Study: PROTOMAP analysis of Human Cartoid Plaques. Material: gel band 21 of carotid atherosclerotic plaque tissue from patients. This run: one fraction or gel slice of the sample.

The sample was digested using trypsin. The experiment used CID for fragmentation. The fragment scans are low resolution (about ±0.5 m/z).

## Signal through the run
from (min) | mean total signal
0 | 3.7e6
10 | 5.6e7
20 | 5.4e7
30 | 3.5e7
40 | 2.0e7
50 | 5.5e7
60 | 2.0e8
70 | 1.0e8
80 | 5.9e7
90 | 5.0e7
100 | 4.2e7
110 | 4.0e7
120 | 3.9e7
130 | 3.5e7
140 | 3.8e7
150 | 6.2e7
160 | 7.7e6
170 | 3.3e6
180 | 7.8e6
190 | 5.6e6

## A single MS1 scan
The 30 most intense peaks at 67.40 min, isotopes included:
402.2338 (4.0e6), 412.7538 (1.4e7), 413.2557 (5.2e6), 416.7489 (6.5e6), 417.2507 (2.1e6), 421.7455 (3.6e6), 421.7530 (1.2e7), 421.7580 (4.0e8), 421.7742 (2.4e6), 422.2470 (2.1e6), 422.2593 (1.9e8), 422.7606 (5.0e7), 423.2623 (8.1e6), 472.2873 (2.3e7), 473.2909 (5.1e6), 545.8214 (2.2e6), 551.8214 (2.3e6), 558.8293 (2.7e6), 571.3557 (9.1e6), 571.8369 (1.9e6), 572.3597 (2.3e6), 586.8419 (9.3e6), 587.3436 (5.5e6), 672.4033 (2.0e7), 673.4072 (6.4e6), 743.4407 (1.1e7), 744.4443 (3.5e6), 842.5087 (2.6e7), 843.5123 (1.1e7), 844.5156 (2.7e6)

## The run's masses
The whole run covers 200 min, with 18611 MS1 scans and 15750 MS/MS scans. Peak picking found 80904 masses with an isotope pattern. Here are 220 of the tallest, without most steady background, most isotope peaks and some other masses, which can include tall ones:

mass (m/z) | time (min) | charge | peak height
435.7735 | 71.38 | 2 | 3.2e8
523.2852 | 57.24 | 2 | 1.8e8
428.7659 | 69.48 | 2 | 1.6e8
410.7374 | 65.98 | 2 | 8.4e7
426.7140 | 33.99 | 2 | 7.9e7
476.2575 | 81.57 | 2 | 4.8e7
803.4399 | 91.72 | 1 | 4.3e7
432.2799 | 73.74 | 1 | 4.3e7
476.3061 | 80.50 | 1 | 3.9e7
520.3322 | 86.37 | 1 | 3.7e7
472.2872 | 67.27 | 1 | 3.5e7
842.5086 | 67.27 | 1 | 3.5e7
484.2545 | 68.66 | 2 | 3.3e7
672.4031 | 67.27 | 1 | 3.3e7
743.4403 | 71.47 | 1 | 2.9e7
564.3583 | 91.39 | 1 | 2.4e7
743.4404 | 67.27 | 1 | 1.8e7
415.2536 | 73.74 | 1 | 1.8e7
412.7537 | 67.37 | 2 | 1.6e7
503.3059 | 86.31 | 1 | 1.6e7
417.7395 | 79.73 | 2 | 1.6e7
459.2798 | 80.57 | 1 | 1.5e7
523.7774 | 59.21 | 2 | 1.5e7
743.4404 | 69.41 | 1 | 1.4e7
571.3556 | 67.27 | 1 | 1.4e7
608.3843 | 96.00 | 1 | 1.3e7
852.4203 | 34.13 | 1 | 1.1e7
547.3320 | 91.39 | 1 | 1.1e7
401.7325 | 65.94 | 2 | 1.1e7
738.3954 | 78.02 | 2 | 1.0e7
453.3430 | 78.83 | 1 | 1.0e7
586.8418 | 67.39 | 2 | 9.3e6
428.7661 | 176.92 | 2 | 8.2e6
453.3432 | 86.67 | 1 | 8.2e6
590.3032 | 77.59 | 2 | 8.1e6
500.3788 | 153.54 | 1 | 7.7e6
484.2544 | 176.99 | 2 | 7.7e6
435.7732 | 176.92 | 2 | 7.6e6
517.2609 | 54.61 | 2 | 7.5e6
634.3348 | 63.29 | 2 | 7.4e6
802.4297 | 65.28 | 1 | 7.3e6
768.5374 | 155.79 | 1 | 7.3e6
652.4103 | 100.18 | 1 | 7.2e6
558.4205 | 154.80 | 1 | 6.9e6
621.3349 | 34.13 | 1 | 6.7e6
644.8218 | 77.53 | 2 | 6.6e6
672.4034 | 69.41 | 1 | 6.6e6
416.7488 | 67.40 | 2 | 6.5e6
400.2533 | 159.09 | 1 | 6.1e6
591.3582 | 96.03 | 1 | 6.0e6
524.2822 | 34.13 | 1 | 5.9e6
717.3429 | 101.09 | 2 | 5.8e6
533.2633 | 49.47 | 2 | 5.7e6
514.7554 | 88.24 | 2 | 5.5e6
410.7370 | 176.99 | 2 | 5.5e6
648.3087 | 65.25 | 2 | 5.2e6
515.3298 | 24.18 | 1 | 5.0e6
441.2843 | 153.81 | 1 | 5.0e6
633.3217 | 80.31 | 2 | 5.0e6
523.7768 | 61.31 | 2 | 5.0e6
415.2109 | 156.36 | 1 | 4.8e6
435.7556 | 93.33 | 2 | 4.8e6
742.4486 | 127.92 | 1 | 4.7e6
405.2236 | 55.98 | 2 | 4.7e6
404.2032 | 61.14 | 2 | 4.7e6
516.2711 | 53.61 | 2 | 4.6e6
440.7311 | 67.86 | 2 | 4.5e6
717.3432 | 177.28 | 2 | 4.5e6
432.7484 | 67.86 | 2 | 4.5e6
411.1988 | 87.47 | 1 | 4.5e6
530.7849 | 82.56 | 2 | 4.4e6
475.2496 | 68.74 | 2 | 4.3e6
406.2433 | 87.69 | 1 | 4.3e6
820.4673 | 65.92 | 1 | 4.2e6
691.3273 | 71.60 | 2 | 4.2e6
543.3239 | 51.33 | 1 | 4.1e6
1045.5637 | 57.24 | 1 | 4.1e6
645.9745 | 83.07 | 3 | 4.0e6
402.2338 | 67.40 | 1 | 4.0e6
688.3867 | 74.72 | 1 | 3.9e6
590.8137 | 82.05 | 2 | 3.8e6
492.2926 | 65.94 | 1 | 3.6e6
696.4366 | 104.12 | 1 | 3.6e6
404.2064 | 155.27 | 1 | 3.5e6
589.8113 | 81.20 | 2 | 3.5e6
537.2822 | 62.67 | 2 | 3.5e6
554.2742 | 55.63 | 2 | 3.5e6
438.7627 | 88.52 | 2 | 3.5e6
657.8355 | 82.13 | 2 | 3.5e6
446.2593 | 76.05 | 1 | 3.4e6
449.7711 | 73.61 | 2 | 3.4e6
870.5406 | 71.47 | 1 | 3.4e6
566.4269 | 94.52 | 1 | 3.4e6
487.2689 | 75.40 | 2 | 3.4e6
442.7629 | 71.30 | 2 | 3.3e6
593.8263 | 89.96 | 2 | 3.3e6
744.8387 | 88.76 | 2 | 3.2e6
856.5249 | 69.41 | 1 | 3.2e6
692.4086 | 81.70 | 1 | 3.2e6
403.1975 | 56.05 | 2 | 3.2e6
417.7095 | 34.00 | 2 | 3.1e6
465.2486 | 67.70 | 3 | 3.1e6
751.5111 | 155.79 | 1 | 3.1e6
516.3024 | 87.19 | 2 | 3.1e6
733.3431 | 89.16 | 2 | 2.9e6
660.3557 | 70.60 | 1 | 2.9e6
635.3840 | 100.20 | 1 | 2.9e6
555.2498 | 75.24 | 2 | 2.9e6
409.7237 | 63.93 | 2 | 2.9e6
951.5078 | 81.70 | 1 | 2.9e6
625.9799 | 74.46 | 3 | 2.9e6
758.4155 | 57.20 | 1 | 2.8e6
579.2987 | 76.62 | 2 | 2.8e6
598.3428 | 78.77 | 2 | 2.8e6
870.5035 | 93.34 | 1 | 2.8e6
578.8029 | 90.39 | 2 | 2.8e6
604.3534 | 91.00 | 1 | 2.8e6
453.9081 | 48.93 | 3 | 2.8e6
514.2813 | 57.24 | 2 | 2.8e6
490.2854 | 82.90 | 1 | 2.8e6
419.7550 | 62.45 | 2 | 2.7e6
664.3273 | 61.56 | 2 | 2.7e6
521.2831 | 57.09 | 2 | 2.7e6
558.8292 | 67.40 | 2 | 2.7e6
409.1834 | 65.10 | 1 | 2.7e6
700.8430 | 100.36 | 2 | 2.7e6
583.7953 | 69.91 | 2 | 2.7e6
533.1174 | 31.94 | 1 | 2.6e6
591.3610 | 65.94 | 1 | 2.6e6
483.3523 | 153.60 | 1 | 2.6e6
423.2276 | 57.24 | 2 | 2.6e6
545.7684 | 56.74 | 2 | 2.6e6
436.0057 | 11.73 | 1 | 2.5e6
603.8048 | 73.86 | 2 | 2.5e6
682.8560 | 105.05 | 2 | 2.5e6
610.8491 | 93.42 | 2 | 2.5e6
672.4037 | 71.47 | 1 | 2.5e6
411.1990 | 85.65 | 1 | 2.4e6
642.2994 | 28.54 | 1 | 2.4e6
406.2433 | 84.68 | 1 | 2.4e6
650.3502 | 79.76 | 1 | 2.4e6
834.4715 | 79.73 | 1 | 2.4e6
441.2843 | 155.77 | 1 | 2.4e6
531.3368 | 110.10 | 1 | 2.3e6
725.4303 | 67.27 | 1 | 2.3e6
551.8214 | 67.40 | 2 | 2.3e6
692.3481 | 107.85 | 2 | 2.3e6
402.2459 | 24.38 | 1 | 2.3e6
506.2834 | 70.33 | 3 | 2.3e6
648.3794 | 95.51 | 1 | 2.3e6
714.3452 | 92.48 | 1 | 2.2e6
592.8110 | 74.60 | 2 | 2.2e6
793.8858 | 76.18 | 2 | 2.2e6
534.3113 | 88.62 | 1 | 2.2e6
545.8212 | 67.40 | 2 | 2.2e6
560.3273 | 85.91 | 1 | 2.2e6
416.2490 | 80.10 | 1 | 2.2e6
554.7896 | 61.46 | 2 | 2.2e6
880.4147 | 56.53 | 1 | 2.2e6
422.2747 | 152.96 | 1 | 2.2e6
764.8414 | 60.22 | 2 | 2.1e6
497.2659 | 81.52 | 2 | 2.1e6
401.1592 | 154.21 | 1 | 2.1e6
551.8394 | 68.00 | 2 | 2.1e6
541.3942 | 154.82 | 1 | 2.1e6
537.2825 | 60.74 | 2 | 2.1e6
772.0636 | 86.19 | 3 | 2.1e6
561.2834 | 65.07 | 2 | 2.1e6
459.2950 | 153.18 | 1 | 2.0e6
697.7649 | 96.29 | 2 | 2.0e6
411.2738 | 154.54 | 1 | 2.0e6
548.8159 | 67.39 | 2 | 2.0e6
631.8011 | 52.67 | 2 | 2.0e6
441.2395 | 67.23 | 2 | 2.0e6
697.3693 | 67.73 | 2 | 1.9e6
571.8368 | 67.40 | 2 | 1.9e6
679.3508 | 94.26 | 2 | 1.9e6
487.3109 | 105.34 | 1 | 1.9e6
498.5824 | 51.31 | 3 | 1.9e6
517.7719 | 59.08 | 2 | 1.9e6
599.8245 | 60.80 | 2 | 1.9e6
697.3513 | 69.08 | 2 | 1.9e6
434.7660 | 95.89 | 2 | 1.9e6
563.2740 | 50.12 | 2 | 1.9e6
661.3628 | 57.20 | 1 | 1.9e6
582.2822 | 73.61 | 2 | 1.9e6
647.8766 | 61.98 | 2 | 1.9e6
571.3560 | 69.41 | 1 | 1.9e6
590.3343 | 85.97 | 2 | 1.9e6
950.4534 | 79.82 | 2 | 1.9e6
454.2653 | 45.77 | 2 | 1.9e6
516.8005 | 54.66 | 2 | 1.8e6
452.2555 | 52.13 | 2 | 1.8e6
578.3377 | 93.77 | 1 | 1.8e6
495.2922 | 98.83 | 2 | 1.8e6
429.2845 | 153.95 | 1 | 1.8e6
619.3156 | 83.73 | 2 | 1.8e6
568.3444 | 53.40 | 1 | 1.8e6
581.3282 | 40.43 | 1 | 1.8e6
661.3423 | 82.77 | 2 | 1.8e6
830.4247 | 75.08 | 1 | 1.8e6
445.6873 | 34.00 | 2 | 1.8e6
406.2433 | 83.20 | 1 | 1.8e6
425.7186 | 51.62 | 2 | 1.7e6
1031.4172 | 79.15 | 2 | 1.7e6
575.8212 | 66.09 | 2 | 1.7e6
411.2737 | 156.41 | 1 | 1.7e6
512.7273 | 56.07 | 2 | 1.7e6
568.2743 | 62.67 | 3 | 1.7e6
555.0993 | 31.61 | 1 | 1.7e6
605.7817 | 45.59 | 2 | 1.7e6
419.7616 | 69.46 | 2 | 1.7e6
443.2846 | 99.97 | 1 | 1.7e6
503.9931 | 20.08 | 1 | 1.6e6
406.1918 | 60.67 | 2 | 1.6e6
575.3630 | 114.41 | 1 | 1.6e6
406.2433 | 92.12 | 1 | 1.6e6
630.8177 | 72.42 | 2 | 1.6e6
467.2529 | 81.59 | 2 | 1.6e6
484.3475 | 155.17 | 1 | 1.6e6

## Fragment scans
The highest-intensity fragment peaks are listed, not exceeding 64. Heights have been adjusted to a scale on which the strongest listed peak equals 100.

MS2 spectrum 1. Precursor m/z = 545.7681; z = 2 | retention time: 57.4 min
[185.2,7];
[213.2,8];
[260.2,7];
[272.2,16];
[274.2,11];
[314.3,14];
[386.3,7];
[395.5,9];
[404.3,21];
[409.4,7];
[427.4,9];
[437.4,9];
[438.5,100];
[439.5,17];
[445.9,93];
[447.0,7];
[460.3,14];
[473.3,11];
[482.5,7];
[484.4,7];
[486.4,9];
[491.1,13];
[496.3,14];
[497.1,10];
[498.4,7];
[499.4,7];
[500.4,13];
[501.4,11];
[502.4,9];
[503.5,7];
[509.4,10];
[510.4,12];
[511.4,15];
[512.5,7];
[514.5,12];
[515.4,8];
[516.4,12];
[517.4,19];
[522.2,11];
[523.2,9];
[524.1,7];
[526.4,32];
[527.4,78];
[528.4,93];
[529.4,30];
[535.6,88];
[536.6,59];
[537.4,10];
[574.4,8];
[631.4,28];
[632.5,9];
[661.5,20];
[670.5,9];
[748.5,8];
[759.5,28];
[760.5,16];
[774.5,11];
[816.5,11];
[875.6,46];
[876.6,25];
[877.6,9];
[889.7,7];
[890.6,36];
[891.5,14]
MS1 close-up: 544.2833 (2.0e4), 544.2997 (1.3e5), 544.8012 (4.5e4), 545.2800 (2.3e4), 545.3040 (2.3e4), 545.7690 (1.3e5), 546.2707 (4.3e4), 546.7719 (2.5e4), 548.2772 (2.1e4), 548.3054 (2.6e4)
Fragment ions:
* 272.2 = y2-H2O
* 314.3 = b3-H2O
* 386.3 = y3-H2O
* 404.3 = y3
* 445.9 = y7++
* 460.3 = b4
* 500.4 = y4-NH3
* 517.4 = y4
* 574.4 = b5
* 631.4 = y5
* 632.5 = y5 13C
* 670.5 = b6-NH3
* 759.5 = y6
* 760.5 = y6 13C
* 890.6 = y7
* 891.5 = y7 13C
Hits:
#1 VTMQNLNDR 99%
Protein: Keratin, type I cytoskeletal 10 (KRT10, P13645) (or a close relative), a common contaminant

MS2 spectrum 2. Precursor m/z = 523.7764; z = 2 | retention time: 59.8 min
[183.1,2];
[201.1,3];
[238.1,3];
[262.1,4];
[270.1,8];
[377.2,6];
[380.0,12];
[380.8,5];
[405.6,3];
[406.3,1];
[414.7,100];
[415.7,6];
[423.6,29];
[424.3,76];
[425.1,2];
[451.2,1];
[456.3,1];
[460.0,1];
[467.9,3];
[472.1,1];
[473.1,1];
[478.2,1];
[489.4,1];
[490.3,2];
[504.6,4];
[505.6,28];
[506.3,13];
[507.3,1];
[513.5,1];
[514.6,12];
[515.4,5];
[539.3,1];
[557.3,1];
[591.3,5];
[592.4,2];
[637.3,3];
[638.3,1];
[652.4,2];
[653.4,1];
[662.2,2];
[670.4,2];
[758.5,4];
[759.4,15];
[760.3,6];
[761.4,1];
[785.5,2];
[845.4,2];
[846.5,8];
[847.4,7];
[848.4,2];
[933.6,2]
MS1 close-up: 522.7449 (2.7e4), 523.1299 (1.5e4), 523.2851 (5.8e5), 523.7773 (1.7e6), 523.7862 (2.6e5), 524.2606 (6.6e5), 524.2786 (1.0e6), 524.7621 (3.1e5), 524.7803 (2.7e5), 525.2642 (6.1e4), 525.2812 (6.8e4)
Fragment ions:
* 201.1 = b2
* 262.1 = y2
* 270.1 = b3-H2O
* 377.2 = y3
* 380.0 = y7++
* 414.7 = y8-H2O++
* 423.6 = y8++
* 490.3 = y4
* 514.6 = prec-H2O++
* 557.3 = b6
* 591.3 = y5
* 592.4 = y5 13C
* 670.4 = b7
* 759.4 = y7
* 760.3 = y7 13C
* 846.5 = y8
Hits:
#1 LSSPATLN[+0.9840]SR 99%
Protein: Trypsin (P00761, Sus scrofa), a common contaminant

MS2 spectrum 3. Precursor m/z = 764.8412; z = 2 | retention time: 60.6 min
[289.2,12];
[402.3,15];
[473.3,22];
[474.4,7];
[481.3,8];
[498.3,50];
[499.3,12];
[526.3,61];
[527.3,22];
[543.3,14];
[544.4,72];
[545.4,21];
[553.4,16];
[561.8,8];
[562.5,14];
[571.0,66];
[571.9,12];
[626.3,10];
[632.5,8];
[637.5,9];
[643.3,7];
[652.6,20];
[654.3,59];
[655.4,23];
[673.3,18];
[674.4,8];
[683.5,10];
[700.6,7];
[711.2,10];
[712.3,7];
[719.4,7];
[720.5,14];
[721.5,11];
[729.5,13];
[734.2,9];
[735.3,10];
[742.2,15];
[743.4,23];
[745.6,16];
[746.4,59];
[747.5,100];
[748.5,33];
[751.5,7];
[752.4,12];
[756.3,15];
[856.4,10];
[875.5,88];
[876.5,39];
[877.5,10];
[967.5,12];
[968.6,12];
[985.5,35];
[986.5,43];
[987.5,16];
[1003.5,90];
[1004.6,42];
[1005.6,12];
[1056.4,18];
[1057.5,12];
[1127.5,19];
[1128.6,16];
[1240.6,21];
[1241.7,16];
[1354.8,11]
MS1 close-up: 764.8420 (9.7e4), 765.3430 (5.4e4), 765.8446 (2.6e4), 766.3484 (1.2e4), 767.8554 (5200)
Fragment ions:
* 289.2 = y2
* 402.3 = y3
* 473.3 = y4
* 474.4 = y4 13C
* 498.3 = a4
* 526.3 = b4
* 527.3 = b4 13C
* 544.4 = y5
* 545.4 = y5 13C
* 561.8 = y10-H2O++
* 571.0 = y10++
* 626.3 = a5
* 643.3 = y11-H2O++
* 652.6 = y11++
* 654.3 = b5
* 673.3 = y6
* 674.4 = y6 13C
* 700.6 = y12-H2O++
* 743.4 = y7-NH3
* 751.5 = b6-H2O
* 856.4 = b7
* 875.5 = y8
* 876.5 = y8 13C
* 967.5 = b8-H2O
* 985.5 = b8
* 986.5 = y9-NH3
* 987.5 = y9-NH3 13C
* 1003.5 = y9
* 1004.6 = y9 13C
* 1056.4 = b9
* 1057.5 = b9 13C
* 1127.5 = b10
* 1128.6 = b10 13C
* 1240.6 = b11
* 1241.7 = b11 13C
Hits:
#1 [-17.0265]-QNYHQDSEAAINR 99%
Protein: Ferritin heavy chain (FTH1, P02794)

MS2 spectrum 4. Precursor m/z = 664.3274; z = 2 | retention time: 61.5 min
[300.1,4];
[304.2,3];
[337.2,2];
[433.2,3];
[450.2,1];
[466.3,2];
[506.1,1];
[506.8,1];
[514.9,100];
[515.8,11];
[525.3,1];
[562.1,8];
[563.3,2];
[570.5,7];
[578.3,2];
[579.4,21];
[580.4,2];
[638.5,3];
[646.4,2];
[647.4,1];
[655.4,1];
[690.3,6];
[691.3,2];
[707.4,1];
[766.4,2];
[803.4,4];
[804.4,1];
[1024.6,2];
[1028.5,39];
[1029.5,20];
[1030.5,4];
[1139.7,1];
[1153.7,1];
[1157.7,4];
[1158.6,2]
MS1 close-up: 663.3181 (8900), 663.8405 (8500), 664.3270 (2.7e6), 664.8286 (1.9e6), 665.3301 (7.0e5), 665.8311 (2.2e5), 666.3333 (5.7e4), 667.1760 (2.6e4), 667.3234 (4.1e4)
Fragment ions:
* 300.1 = b3
* 304.2 = y2
* 433.2 = y3
* 514.9 = y8++
* 525.3 = b5
* 562.1 = y4
* 563.3 = y4 13C
* 570.5 = y9-H2O++
* 579.4 = y9++
* 638.5 = b6
* 690.3 = y5
* 691.3 = y5 13C
* 766.4 = b7
* 803.4 = y6
* 804.4 = y6 13C
* 1028.5 = y8
* 1029.5 = y8 13C
* 1157.7 = y9
* 1158.6 = y9 13C
Hits:
#1 AVEPQLQEEER 99%
Protein: Phospholipid transfer protein (PLTP, P55058)

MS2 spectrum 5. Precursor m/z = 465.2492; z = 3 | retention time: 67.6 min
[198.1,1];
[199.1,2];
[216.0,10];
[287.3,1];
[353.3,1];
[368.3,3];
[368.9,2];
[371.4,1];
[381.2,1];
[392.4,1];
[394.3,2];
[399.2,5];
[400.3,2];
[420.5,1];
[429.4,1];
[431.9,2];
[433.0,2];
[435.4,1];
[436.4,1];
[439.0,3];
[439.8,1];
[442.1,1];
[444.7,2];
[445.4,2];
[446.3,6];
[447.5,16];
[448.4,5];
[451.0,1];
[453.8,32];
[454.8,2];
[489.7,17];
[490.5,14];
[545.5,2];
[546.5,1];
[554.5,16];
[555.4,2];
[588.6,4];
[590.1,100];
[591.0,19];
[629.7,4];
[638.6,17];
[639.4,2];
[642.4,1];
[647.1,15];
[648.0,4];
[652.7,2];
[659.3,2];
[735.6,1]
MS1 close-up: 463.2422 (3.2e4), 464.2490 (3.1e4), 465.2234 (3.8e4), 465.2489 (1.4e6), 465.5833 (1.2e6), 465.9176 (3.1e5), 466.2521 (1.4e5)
Fragment ions:
* 216.0 = b2
* 368.3 = y6++
* 399.2 = b4-NH3
* 400.3 = b4-NH3 13C
* 431.9 = y11+++
* 489.7 = y8++ or y4
* 554.5 = y9++
* 588.6 = y5
* 590.1 = y10++
* 647.1 = y11++
Hits:
#1 TNAENEFVTIKK 99%
Protein: Keratin, type II cytoskeletal 1 (KRT1, P04264) (or a close relative), a common contaminant

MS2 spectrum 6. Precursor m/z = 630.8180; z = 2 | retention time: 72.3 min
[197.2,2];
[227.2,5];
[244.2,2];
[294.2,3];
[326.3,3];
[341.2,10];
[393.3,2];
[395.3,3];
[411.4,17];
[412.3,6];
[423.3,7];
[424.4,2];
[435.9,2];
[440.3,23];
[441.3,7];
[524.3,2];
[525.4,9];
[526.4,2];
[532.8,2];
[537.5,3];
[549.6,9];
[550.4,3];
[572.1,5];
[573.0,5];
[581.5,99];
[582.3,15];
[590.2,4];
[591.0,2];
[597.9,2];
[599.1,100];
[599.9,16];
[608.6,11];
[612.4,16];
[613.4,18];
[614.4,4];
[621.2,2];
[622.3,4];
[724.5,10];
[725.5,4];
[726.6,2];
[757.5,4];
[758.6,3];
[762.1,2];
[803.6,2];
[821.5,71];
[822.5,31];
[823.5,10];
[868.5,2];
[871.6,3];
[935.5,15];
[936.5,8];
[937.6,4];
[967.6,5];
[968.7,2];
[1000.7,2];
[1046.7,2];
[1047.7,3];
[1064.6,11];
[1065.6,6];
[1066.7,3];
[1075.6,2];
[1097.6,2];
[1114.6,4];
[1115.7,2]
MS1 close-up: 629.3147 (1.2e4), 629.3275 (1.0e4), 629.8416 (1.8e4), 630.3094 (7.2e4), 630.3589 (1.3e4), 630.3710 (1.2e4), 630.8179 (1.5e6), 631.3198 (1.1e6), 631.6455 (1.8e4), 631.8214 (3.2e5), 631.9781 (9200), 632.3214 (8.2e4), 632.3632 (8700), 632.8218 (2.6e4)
Fragment ions:
* 197.2 = b2
* 294.2 = y2
* 326.3 = b3
* 393.3 = y3
* 411.4 = y7++
* 423.3 = b4-NH3
* 424.4 = b4-NH3 13C
* 440.3 = b4
* 441.3 = b4 13C
* 537.5 = b5
* 581.5 = y10++
* 724.5 = y6
* 725.5 = y6 13C
* 803.6 = y7-H2O
* 821.5 = y7
* 822.5 = y7 13C
* 868.5 = b8
* 935.5 = y8
* 936.5 = y8 13C
* 967.6 = b9
* 968.7 = b9 13C
* 1047.7 = y9-NH3
* 1064.6 = y9
* 1065.6 = y9 13C
* 1097.6 = b10-NH3
* 1114.6 = b10
* 1115.7 = b10 13C
Hits:
#1 VPENPPSM[+15.9949]VFK 98%
Protein: Transgelin (TAGLN, Q01995)

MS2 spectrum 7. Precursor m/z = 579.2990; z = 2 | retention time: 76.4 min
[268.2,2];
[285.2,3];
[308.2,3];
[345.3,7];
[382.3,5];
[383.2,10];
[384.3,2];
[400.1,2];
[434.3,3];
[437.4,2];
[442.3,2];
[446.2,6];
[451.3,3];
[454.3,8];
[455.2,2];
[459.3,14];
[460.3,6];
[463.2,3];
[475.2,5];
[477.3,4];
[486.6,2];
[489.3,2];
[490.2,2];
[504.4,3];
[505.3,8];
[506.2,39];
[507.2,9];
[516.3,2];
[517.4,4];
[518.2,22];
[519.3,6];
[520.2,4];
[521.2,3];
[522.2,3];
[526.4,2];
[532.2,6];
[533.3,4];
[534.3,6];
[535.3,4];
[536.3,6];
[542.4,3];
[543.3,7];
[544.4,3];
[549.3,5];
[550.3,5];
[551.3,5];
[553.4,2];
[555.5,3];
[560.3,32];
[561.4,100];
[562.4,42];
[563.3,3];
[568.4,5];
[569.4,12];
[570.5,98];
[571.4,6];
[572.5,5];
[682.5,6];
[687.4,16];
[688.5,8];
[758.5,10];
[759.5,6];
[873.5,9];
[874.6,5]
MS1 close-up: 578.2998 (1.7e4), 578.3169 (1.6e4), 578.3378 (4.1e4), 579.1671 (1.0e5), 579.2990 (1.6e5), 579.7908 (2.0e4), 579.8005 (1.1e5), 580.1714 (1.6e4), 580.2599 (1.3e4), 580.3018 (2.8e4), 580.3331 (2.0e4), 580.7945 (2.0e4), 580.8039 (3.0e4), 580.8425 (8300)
Fragment ions:
* 268.2 = b3-NH3
* 285.2 = b3
* 345.3 = y3
* 382.3 = b4-H2O
* 383.2 = b4-NH3
* 384.3 = b4-NH3 13C
* 454.3 = b5-NH3
* 455.2 = b5-NH3 13C
* 459.3 = y4
* 570.5 = prec-H2O++
* 687.4 = y6
* 688.5 = y6 13C
* 758.5 = y7
* 759.5 = y7 13C
* 873.5 = y8
* 874.6 = y8 13C
Hits:
#1 QGVDADINGLR 99%
Protein: Keratin, type I cytoskeletal 9 (KRT9, P35527) (or a close relative), a common contaminant

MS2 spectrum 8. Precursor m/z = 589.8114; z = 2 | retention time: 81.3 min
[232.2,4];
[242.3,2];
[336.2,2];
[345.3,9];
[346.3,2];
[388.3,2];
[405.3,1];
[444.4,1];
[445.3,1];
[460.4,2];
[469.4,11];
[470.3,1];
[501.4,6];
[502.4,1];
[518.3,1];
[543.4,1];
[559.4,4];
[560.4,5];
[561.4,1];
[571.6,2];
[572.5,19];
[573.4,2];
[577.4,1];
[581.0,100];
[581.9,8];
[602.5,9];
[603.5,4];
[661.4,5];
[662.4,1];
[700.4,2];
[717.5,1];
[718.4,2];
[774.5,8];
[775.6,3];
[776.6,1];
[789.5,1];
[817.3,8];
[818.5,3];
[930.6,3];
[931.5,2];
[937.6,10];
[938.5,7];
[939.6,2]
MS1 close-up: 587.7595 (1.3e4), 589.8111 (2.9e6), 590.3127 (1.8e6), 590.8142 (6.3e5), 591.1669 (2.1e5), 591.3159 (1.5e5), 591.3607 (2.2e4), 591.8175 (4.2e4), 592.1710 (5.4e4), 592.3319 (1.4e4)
Fragment ions:
* 232.2 = y2
* 242.3 = b2
* 345.3 = y3
* 388.3 = b3-NH3
* 469.4 = y9++
* 501.4 = y5
* 502.4 = y5 13C
* 559.4 = b5-H2O
* 560.4 = b5-NH3
* 561.4 = b5-NH3 13C
* 581.0 = prec-H2O++
* 602.5 = y6
* 603.5 = y6 13C
* 661.4 = b6-NH3
* 662.4 = b6-NH3 13C
* 700.4 = y7-NH3
* 718.4 = b7-NH3
* 774.5 = y8
* 775.6 = y8 13C
* 817.3 = b8-NH3
* 818.5 = b8-NH3 13C
* 930.6 = b9-NH3
* 931.5 = b9-NH3 13C
* 937.6 = y9
* 938.5 = y9 13C
Hits:
#1 QLYGDTGVLGR 99%
Protein: Complement component C8 gamma chain (C8G, P07360)

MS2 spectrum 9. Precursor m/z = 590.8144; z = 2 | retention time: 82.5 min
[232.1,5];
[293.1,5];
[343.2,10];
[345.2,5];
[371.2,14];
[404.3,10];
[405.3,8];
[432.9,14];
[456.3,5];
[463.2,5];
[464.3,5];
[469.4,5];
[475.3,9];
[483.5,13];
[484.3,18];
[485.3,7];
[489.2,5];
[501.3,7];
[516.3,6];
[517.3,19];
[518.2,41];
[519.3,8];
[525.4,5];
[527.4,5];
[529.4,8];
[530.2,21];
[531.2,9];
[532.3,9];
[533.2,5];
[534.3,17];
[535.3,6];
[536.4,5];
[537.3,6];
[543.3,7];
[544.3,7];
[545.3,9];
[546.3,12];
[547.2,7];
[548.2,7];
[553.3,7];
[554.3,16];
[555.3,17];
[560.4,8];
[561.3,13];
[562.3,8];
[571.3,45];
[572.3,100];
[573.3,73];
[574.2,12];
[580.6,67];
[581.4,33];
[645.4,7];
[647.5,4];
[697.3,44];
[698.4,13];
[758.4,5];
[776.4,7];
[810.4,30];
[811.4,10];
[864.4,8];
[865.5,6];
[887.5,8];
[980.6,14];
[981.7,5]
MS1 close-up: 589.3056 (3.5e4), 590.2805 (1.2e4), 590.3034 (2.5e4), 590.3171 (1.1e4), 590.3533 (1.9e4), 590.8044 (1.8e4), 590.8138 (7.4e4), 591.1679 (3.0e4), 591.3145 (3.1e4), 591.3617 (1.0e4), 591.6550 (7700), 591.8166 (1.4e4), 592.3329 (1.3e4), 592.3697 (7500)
Fragment ions:
* 343.2 = a4
* 371.2 = b4
* 456.3 = a5
* 484.3 = b5
* 485.3 = b5 13C
* 516.3 = y4-H2O
* 517.3 = y4-NH3
* 534.3 = y4
* 535.3 = y4 13C
* 647.5 = b6
* 697.3 = y5
* 698.4 = y5 13C
* 758.4 = b7-H2O
* 776.4 = b7
* 810.4 = y6
* 811.4 = y6 13C
* 887.5 = b8-H2O
* 980.6 = y8
* 981.7 = y8 13C
Hits:
#1 ISGLIYEETR 99%
Protein: Histone H4 (H4C1, P62805)

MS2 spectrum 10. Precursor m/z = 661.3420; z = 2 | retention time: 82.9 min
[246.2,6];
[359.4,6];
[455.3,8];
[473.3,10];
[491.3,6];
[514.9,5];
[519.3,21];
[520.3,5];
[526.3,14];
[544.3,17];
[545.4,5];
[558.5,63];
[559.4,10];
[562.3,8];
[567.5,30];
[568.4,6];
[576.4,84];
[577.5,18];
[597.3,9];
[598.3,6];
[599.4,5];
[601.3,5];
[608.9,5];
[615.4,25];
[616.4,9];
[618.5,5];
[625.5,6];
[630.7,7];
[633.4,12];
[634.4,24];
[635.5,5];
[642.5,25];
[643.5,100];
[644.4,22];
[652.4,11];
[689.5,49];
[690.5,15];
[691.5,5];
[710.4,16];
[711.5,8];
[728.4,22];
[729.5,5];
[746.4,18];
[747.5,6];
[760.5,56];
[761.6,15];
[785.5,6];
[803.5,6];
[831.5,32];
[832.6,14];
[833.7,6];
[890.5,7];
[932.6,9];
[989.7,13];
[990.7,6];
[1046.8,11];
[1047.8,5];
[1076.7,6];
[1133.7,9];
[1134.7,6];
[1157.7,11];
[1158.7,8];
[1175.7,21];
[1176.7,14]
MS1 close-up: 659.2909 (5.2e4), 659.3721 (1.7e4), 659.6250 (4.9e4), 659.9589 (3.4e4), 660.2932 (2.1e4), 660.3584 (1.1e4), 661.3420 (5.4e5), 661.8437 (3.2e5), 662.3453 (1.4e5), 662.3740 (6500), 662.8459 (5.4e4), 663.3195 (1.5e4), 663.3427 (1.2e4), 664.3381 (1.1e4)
Fragment ions:
* 246.2 = y2
* 359.4 = y3
* 473.3 = b6-H2O
* 491.3 = b6
* 514.9 = y11-H2O++
* 519.3 = y4
* 520.3 = y4 13C
* 544.3 = b7-H2O
* 545.4 = b7-H2O 13C
* 558.5 = y12-H2O++ or y5-H2O
* 562.3 = b7
* 567.5 = y12++
* 576.4 = y5
* 577.5 = y5 13C
* 608.9 = y13-H2O++
* 615.4 = b8-H2O
* 616.4 = b8-H2O 13C
* 633.4 = b8
* 652.4 = prec-H2O++
* 689.5 = y6
* 690.5 = y6 13C
* 728.4 = b9-H2O
* 729.5 = b9-H2O 13C
* 746.4 = b9
* 747.5 = b9 13C
* 760.5 = y7
* 761.6 = y7 13C
* 785.5 = b10-H2O
* 803.5 = b10
* 831.5 = y8
* 832.6 = y8 13C
* 932.6 = y9
* 989.7 = y10
* 990.7 = y10 13C
* 1046.8 = y11
* 1047.8 = y11 13C
* 1076.7 = b12
* 1133.7 = y12
* 1134.7 = y12 13C
* 1157.7 = b13-H2O
* 1158.7 = b13-H2O 13C
* 1175.7 = b13
* 1176.7 = b13 13C
Hits:
#1 STSGGTAALGC[+57.0215]LVK 99%
Protein: Immunoglobulin gamma-1 heavy chain (P0DOX5) (or a close relative)

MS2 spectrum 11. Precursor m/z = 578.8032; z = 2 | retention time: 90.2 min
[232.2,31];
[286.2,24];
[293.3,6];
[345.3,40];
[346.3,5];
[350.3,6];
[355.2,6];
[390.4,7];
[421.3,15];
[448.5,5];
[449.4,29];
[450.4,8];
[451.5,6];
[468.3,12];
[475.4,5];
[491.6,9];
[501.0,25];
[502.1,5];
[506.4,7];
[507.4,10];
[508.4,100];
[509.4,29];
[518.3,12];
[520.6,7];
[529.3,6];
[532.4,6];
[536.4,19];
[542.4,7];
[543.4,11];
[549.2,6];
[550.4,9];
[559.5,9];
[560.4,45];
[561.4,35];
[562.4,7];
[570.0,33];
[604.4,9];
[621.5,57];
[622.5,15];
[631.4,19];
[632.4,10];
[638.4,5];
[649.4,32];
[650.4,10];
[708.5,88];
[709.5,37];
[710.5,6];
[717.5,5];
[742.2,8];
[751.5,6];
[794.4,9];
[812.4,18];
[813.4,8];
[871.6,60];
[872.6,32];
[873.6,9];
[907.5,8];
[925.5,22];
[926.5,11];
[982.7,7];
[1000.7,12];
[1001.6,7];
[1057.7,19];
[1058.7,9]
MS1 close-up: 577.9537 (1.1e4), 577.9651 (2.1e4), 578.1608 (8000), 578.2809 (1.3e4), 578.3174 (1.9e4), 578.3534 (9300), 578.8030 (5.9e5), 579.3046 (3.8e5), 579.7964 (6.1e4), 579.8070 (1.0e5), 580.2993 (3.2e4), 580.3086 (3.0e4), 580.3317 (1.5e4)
Fragment ions:
* 232.2 = y2
* 286.2 = b3
* 345.3 = y3
* 421.3 = a4
* 449.4 = b4
* 450.4 = b4 13C
* 501.0 = y8++
* 508.4 = y4
* 509.4 = y4 13C
* 518.3 = b5-H2O
* 529.3 = y9++
* 536.4 = b5
* 570.0 = prec-H2O++
* 604.4 = y5-NH3
* 621.5 = y5
* 622.5 = y5 13C
* 631.4 = b6-H2O
* 632.4 = b6-H2O 13C
* 649.4 = b6
* 650.4 = b6 13C
* 708.5 = y6
* 709.5 = y6 13C
* 794.4 = b7-H2O
* 812.4 = b7
* 813.4 = b7 13C
* 871.6 = y7
* 872.6 = y7 13C
* 907.5 = b8-H2O
* 925.5 = b8
* 926.5 = b8 13C
* 1000.7 = y8
* 1001.6 = y8 13C
* 1057.7 = y9
* 1058.7 = y9 13C
Hits:
#1 VGEYSLYIGR 99%
Protein: Serum amyloid P-component (APCS, P02743)

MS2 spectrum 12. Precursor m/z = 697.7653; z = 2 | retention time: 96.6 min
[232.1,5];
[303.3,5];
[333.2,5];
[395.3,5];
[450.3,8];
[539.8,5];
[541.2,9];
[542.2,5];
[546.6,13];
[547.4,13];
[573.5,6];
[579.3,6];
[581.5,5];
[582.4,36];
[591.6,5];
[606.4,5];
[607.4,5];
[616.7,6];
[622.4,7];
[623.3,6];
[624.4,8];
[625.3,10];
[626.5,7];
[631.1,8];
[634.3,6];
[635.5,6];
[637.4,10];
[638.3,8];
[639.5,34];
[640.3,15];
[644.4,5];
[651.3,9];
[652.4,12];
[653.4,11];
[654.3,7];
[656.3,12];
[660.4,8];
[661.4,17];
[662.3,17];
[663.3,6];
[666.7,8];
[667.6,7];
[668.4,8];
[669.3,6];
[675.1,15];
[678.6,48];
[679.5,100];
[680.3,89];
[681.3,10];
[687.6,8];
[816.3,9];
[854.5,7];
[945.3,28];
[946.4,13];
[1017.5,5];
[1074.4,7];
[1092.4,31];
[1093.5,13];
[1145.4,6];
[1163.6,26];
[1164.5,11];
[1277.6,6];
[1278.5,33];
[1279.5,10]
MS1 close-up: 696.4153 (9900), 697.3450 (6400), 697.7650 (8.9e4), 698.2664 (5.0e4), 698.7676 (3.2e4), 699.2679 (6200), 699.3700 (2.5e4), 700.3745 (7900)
Fragment ions:
* 232.1 = y2
* 303.3 = y3
* 450.3 = y4
* 541.2 = b4
* 579.3 = y5
* 656.3 = b5
* 816.3 = b6
* 854.5 = y7
* 945.3 = b7
* 946.4 = b7 13C
* 1017.5 = y8
* 1074.4 = b8-H2O
* 1092.4 = b8
* 1093.5 = b8 13C
* 1145.4 = b9-H2O
* 1163.6 = b9
* 1164.5 = b9 13C
* 1277.6 = b10
Hits:
#1 M[+15.9949]TEYDC[+57.0215]EFANV 99%
Protein: Dermatopontin (DPT, Q07507)

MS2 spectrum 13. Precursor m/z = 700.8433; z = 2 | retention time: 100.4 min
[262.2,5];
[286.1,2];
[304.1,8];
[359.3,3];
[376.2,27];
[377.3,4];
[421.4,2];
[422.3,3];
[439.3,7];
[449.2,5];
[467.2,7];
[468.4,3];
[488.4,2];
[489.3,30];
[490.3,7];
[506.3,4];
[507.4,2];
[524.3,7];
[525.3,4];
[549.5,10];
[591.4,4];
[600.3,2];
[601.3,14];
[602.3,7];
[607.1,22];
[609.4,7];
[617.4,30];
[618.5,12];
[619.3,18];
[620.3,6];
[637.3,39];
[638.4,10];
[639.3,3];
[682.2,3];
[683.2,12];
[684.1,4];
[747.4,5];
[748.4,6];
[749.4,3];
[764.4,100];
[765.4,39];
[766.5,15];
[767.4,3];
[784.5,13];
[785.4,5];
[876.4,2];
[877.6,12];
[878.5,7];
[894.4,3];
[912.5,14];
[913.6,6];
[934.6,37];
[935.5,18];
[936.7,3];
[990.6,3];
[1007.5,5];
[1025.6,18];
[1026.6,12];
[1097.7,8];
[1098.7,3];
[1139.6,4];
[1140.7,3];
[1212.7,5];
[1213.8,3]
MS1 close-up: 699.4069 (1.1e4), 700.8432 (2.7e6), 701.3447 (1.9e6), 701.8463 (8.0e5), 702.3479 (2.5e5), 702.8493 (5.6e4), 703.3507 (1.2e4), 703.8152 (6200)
Fragment ions:
* 262.2 = y2
* 286.1 = b3-H2O
* 304.1 = b3
* 359.3 = y3-NH3
* 376.2 = y3
* 377.3 = y3 13C
* 439.3 = a4
* 449.2 = b4-H2O
* 467.2 = b4
* 468.4 = b4 13C
* 489.3 = y4
* 490.3 = y4 13C
* 506.3 = b5-H2O
* 524.3 = b5
* 549.5 = y9++
* 600.3 = y5-NH3
* 607.1 = y10++
* 617.4 = y5
* 618.5 = y5 13C
* 619.3 = b6-H2O
* 620.3 = b6-H2O 13C
* 637.3 = b6
* 638.4 = b6 13C
* 747.4 = y6-NH3
* 764.4 = y6
* 765.4 = y6 13C
* 784.5 = b7
* 785.4 = b7 13C
* 877.6 = y7
* 878.5 = y7 13C
* 894.4 = b8-H2O
* 912.5 = b8
* 913.6 = b8 13C
* 934.6 = y8
* 935.5 = y8 13C
* 1007.5 = b9-H2O
* 1025.6 = b9
* 1026.6 = b9 13C
* 1097.7 = y9
* 1098.7 = y9 13C
* 1139.6 = b10
* 1140.7 = b10 13C
* 1212.7 = y10
* 1213.8 = y10 13C
Hits:
#1 STDYGIFQINSR 99%
Protein: Lysozyme C (LYZ, P61626)

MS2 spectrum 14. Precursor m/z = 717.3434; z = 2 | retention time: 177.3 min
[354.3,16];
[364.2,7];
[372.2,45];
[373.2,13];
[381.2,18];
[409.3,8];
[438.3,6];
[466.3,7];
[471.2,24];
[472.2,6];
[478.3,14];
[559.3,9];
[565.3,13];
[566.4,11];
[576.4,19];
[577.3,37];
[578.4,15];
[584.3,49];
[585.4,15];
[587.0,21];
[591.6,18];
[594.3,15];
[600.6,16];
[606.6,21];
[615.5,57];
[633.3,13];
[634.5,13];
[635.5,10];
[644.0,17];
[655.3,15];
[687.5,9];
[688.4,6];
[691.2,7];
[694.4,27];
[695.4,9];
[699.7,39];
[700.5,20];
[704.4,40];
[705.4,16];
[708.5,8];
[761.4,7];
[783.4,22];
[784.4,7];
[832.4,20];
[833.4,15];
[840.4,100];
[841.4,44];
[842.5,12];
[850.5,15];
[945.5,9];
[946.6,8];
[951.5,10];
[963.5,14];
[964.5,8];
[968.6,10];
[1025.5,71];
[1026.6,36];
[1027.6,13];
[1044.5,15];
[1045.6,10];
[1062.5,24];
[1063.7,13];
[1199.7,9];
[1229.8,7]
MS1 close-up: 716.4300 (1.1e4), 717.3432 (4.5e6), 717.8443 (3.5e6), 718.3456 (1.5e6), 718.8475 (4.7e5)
Fragment ions:
* 372.2 = y3
* 373.2 = y3 13C
* 381.2 = a4
* 409.3 = b4
* 438.3 = a5
* 466.3 = b5
* 471.2 = y4
* 472.2 = y4 13C
* 577.3 = b6-NH3
* 578.4 = b6-NH3 13C
* 584.3 = y5
* 585.4 = y5 13C
* 587.0 = y12++
* 594.3 = b6
* 615.5 = y13++
* 633.3 = b7-H2O
* 644.0 = b14++
* 655.3 = y6
* 694.4 = y7-H2O
* 695.4 = y7-H2O 13C
* 704.4 = b8-H2O
* 705.4 = b8-H2O 13C
* 708.5 = prec-H2O++
* 761.4 = b9-H2O
* 783.4 = y8
* 784.4 = y8 13C
* 832.4 = b10-H2O
* 840.4 = y9
* 841.4 = y9 13C
* 850.5 = b10
* 945.5 = b11-H2O
* 963.5 = b11
* 964.5 = b11 13C
* 968.6 = y10
* 1025.5 = y11
* 1026.6 = y11 13C
* 1044.5 = b12-H2O
* 1045.6 = b12-H2O 13C
* 1062.5 = b12
* 1063.7 = b12 13C
* 1199.7 = b13
Hits:
#1 GFGFGQGAGALVHSE 99%
Protein: Cysteine and glycine-rich protein 1 (CSRP1, P21291)

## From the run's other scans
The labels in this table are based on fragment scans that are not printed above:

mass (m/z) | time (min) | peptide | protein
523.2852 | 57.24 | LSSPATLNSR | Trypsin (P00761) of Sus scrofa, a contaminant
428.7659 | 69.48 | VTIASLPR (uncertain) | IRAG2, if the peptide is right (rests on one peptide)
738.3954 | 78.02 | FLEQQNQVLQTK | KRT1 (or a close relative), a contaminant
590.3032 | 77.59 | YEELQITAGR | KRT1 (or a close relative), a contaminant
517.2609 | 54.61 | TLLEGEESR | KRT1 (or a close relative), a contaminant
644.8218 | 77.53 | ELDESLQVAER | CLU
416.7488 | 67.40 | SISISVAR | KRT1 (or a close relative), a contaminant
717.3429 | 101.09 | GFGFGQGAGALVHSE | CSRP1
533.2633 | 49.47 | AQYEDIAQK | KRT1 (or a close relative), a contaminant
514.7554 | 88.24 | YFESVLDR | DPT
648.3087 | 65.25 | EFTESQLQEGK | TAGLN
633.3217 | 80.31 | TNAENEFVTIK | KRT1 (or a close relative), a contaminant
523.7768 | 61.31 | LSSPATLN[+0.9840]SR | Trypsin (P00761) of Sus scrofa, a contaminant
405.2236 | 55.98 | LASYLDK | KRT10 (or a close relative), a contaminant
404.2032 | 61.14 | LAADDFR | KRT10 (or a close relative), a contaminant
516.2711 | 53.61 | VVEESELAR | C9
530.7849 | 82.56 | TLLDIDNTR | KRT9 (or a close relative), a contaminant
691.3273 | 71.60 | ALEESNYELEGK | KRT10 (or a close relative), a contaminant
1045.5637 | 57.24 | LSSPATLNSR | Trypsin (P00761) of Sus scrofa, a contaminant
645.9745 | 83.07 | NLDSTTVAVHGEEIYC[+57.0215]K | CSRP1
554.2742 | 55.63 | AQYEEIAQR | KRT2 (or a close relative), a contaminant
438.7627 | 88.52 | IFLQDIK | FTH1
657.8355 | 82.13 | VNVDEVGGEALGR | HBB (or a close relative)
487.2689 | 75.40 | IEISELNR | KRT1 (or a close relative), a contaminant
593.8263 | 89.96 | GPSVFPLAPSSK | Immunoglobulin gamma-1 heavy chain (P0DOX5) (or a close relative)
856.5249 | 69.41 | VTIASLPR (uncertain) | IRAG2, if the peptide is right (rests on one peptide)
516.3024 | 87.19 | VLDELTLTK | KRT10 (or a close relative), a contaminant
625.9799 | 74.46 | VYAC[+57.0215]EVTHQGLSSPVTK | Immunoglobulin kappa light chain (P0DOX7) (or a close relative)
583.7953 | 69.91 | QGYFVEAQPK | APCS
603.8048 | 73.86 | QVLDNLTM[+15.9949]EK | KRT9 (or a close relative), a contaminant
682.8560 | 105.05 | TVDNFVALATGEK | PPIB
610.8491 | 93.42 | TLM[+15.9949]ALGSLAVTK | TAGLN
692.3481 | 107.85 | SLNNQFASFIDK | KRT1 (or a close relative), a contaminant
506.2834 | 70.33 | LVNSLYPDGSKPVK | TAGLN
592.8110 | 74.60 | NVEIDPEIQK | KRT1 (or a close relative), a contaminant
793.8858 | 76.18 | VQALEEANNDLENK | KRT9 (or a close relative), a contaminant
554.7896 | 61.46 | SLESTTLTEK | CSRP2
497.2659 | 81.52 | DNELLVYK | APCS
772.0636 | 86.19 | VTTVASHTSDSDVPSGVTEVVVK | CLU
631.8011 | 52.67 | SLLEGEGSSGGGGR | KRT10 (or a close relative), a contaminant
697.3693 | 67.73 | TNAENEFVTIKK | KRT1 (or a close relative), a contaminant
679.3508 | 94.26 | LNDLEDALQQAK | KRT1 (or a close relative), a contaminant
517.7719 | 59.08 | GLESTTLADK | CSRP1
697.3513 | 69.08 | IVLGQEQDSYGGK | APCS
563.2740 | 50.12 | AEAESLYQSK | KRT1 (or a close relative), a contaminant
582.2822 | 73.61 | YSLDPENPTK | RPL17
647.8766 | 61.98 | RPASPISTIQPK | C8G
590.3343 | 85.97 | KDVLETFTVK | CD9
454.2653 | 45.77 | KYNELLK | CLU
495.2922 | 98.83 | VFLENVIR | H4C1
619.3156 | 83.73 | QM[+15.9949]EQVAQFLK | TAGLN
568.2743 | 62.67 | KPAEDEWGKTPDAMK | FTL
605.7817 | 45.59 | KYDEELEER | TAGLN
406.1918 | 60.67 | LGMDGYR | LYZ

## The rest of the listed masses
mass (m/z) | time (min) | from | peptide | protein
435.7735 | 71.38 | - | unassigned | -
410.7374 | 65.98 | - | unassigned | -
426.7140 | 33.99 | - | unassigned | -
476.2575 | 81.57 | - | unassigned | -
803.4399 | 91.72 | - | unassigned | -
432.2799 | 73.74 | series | probably a PEG-type polymer or detergent, in a series 44.026 Da apart in neutral mass | -
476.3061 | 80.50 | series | probably a PEG-type polymer or detergent, in a series 44.026 Da apart in neutral mass | -
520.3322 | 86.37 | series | probably a PEG-type polymer or detergent, in a series 44.026 Da apart in neutral mass | -
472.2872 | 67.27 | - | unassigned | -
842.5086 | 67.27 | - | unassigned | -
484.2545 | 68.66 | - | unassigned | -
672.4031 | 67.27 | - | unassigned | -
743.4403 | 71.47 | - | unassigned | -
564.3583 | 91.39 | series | probably a PEG-type polymer or detergent, in a series 44.026 Da apart in neutral mass | -
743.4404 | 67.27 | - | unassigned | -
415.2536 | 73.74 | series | probably a PEG-type polymer or detergent, in a series 44.026 Da apart in neutral mass | -
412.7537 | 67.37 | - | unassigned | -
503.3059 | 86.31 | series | probably a PEG-type polymer or detergent, in a series 44.026 Da apart in neutral mass | -
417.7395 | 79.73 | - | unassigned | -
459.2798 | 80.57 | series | probably a PEG-type polymer or detergent, in a series 44.026 Da apart in neutral mass | -
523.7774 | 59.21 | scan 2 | LSSPATLN[+0.9840]SR | Trypsin (P00761) of Sus scrofa, a contaminant
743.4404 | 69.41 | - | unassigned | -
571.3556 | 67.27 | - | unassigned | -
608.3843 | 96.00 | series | probably a PEG-type polymer or detergent, in a series 44.026 Da apart in neutral mass | -
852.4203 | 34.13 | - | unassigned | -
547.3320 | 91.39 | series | probably a PEG-type polymer or detergent, in a series 44.026 Da apart in neutral mass | -
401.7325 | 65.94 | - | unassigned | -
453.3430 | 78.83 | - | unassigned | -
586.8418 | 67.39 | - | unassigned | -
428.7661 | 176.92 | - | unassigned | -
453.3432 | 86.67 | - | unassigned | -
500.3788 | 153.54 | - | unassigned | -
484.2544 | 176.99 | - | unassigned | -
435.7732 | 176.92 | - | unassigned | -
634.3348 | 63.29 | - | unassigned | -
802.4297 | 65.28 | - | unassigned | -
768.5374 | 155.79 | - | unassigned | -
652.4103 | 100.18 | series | probably a PEG-type polymer or detergent, in a series 44.026 Da apart in neutral mass | -
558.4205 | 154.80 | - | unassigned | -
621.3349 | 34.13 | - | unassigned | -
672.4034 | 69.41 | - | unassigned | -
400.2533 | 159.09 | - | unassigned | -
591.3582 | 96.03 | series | probably a PEG-type polymer or detergent, in a series 44.026 Da apart in neutral mass | -
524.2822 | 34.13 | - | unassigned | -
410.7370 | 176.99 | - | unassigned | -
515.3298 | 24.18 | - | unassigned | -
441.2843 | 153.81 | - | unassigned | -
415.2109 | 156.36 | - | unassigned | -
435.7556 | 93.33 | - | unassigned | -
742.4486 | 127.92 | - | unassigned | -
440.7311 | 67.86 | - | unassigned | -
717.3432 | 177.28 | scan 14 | GFGFGQGAGALVHSE | CSRP1
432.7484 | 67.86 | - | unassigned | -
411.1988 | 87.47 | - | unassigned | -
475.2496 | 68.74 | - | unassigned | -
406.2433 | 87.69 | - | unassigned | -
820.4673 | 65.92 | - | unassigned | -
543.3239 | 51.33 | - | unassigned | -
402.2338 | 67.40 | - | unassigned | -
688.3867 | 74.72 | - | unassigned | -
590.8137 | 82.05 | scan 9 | ISGLIYEETR | H4C1
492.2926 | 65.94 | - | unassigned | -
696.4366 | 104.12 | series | probably a PEG-type polymer or detergent, in a series 44.026 Da apart in neutral mass | -
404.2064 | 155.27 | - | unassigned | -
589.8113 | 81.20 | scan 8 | QLYGDTGVLGR | C8G
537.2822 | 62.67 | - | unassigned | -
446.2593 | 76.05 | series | probably a PEG-type polymer or detergent, in a series 44.026 Da apart in neutral mass | -
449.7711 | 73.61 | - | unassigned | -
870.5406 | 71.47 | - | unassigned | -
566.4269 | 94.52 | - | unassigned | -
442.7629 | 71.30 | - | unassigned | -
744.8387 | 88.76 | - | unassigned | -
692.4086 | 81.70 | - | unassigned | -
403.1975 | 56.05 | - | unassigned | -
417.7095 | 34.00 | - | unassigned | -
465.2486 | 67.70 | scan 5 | TNAENEFVTIKK | KRT1 (or a close relative), a contaminant
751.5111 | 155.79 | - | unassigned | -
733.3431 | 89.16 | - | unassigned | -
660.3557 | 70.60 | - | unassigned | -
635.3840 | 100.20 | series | probably a PEG-type polymer or detergent, in a series 44.026 Da apart in neutral mass | -
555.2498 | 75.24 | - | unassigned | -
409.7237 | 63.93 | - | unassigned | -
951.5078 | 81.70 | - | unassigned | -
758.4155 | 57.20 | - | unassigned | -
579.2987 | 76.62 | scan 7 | QGVDADINGLR | KRT9 (or a close relative), a contaminant
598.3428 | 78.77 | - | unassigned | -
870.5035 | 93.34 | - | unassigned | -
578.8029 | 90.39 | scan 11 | VGEYSLYIGR | APCS
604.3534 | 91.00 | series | probably a PEG-type polymer or detergent, in a series 44.026 Da apart in neutral mass | -
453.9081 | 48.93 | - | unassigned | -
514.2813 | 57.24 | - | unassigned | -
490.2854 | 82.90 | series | probably a PEG-type polymer or detergent, in a series 44.026 Da apart in neutral mass | -
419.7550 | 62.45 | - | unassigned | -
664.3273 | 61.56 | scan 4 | AVEPQLQEEER | PLTP
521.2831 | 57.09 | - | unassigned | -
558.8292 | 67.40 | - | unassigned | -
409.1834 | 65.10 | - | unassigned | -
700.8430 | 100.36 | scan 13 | STDYGIFQINSR | LYZ
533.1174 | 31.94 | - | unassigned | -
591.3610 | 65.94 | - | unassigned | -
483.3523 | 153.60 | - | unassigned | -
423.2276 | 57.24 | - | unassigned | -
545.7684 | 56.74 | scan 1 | VTMQNLNDR | KRT10 (or a close relative), a contaminant
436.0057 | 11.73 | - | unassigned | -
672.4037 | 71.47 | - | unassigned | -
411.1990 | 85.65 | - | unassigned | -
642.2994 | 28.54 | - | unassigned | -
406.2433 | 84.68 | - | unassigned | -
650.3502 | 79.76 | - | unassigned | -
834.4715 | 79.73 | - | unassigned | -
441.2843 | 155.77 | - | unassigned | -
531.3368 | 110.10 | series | probably a PEG-type polymer or detergent, in a series 44.026 Da apart in neutral mass | -
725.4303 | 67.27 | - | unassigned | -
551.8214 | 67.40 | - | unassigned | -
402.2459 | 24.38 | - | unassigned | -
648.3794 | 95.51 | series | probably a PEG-type polymer or detergent, in a series 44.026 Da apart in neutral mass | -
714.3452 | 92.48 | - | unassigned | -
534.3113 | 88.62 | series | probably a PEG-type polymer or detergent, in a series 44.026 Da apart in neutral mass | -
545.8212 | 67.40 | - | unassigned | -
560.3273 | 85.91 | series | probably a PEG-type polymer or detergent, in a series 44.026 Da apart in neutral mass | -
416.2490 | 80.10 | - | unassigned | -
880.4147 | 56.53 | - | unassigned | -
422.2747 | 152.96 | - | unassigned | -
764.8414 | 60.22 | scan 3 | [-17.0265]-QNYHQDSEAAINR | FTH1
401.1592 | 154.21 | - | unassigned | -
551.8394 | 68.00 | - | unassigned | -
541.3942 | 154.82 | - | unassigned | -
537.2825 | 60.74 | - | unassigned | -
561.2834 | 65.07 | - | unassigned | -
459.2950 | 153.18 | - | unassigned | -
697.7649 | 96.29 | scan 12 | M[+15.9949]TEYDC[+57.0215]EFANV | DPT
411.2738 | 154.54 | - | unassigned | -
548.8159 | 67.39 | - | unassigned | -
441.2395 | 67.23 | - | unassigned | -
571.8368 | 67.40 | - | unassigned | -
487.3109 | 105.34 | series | probably a PEG-type polymer or detergent, in a series 44.026 Da apart in neutral mass | -
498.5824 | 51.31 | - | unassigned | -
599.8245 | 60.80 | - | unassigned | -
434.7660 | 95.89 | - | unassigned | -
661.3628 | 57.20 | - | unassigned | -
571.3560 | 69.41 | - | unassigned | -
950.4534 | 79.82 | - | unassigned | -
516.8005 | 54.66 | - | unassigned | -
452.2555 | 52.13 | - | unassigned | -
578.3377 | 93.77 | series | probably a PEG-type polymer or detergent, in a series 44.026 Da apart in neutral mass | -
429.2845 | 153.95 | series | probably a PEG-type polymer or detergent, in a series 44.026 Da apart in neutral mass | -
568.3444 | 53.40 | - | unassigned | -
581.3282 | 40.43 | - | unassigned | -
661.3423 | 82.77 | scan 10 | STSGGTAALGC[+57.0215]LVK | Immunoglobulin gamma-1 heavy chain (P0DOX5) (or a close relative)
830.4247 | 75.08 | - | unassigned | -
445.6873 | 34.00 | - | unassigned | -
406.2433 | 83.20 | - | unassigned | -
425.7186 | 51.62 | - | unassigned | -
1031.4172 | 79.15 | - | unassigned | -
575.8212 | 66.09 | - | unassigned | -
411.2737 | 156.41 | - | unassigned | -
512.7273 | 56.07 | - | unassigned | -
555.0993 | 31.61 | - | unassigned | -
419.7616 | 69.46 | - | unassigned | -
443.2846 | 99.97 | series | probably a PEG-type polymer or detergent, in a series 44.026 Da apart in neutral mass | -
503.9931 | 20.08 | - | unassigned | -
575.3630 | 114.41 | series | probably a PEG-type polymer or detergent, in a series 44.026 Da apart in neutral mass | -
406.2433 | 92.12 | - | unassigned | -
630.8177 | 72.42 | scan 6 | VPENPPSM[+15.9949]VFK | TAGLN
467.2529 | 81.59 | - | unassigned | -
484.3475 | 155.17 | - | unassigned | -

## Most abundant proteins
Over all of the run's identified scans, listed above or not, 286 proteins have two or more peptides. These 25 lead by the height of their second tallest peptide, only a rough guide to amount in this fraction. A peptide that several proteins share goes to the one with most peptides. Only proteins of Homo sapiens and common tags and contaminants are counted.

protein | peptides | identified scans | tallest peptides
Trypsin (P00761, Sus scrofa), a common contaminant | 22 | 198 | 4.0e8 1.8e8 1.4e6
Keratin, type II cytoskeletal 1 (KRT1, P04264), a common contaminant | 41 | 266 | 1.0e7 8.3e6 8.1e6
Cysteine and glycine-rich protein 1 (CSRP1, P21291) | 12 | 68 | 6.0e6 5.8e6 4.0e6
Dermatopontin (DPT, Q07507) | 6 | 47 | 4.5e7 5.5e6 2.0e6
Keratin, type I cytoskeletal 10 (KRT10, P13645), a common contaminant | 26 | 96 | 4.7e6 4.7e6 4.2e6
Transgelin (TAGLN, Q01995) | 17 | 116 | 5.2e6 3.9e6 2.5e6
Keratin, type I cytoskeletal 9 (KRT9, P35527), a common contaminant | 22 | 129 | 4.4e6 2.8e6 2.7e6
Serum amyloid P-component (APCS, P02743) | 8 | 33 | 2.8e6 2.7e6 2.1e6
Histone H4 (H4C1, P62805) | 7 | 45 | 3.8e6 2.6e6 1.8e6
Clusterin (CLU, P10909) | 12 | 44 | 6.6e6 2.1e6 1.9e6
Ferritin heavy chain (FTH1, P02794) | 7 | 27 | 3.5e6 2.1e6 1.7e6
Keratin, type II cytoskeletal 2 epidermal (KRT2, P35908), a common contaminant | 22 | 65 | 3.5e6 1.9e6 1.6e6
Complement component C8 gamma chain (C8G, P07360) | 6 | 27 | 3.5e6 1.9e6 1.3e6
Immunoglobulin gamma-1 heavy chain (P0DOX5) (or a close relative) | 6 | 27 | 3.3e6 1.8e6 1.2e6
Lysozyme C (LYZ, P61626) | 8 | 30 | 2.7e6 1.6e6 3.0e5
Keratin, type I cytoskeletal 16 (KRT16, P08779), a common contaminant | 19 | 45 | 2.4e6 1.5e6 8.7e5
Apolipoprotein A-I (APOA1, P02647) | 19 | 78 | 1.4e6 1.4e6 1.3e6
Ferritin light chain (FTL, P02792) | 7 | 67 | 1.7e6 1.4e6 7.7e5
Hemoglobin subunit beta (HBB, P68871) | 8 | 27 | 3.5e6 1.4e6 9.5e5
Peptidyl-prolyl cis-trans isomerase B (PPIB, P23284) | 11 | 45 | 2.5e6 1.3e6 6.1e5
Collagen alpha-1(XVIII) chain (COL18A1, P39060) | 8 | 20 | 3.0e6 1.3e6 5.9e5
Cysteine and glycine-rich protein 2 (CSRP2, Q16527) | 8 | 30 | 2.2e6 1.1e6 4.3e5
Actin, cytoplasmic 2 (ACTG1, P63261) (or a close relative) | 11 | 44 | 1.5e6 1.0e6 9.1e5
Complement component C9 (C9, P02748) | 14 | 42 | 4.6e6 1.0e6 9.7e5
Keratin, type II cytoskeletal 6C (KRT6C, P48668) (or a close relative), a common contaminant | 15 | 34 | 1.2e6 1.0e6 9.9e5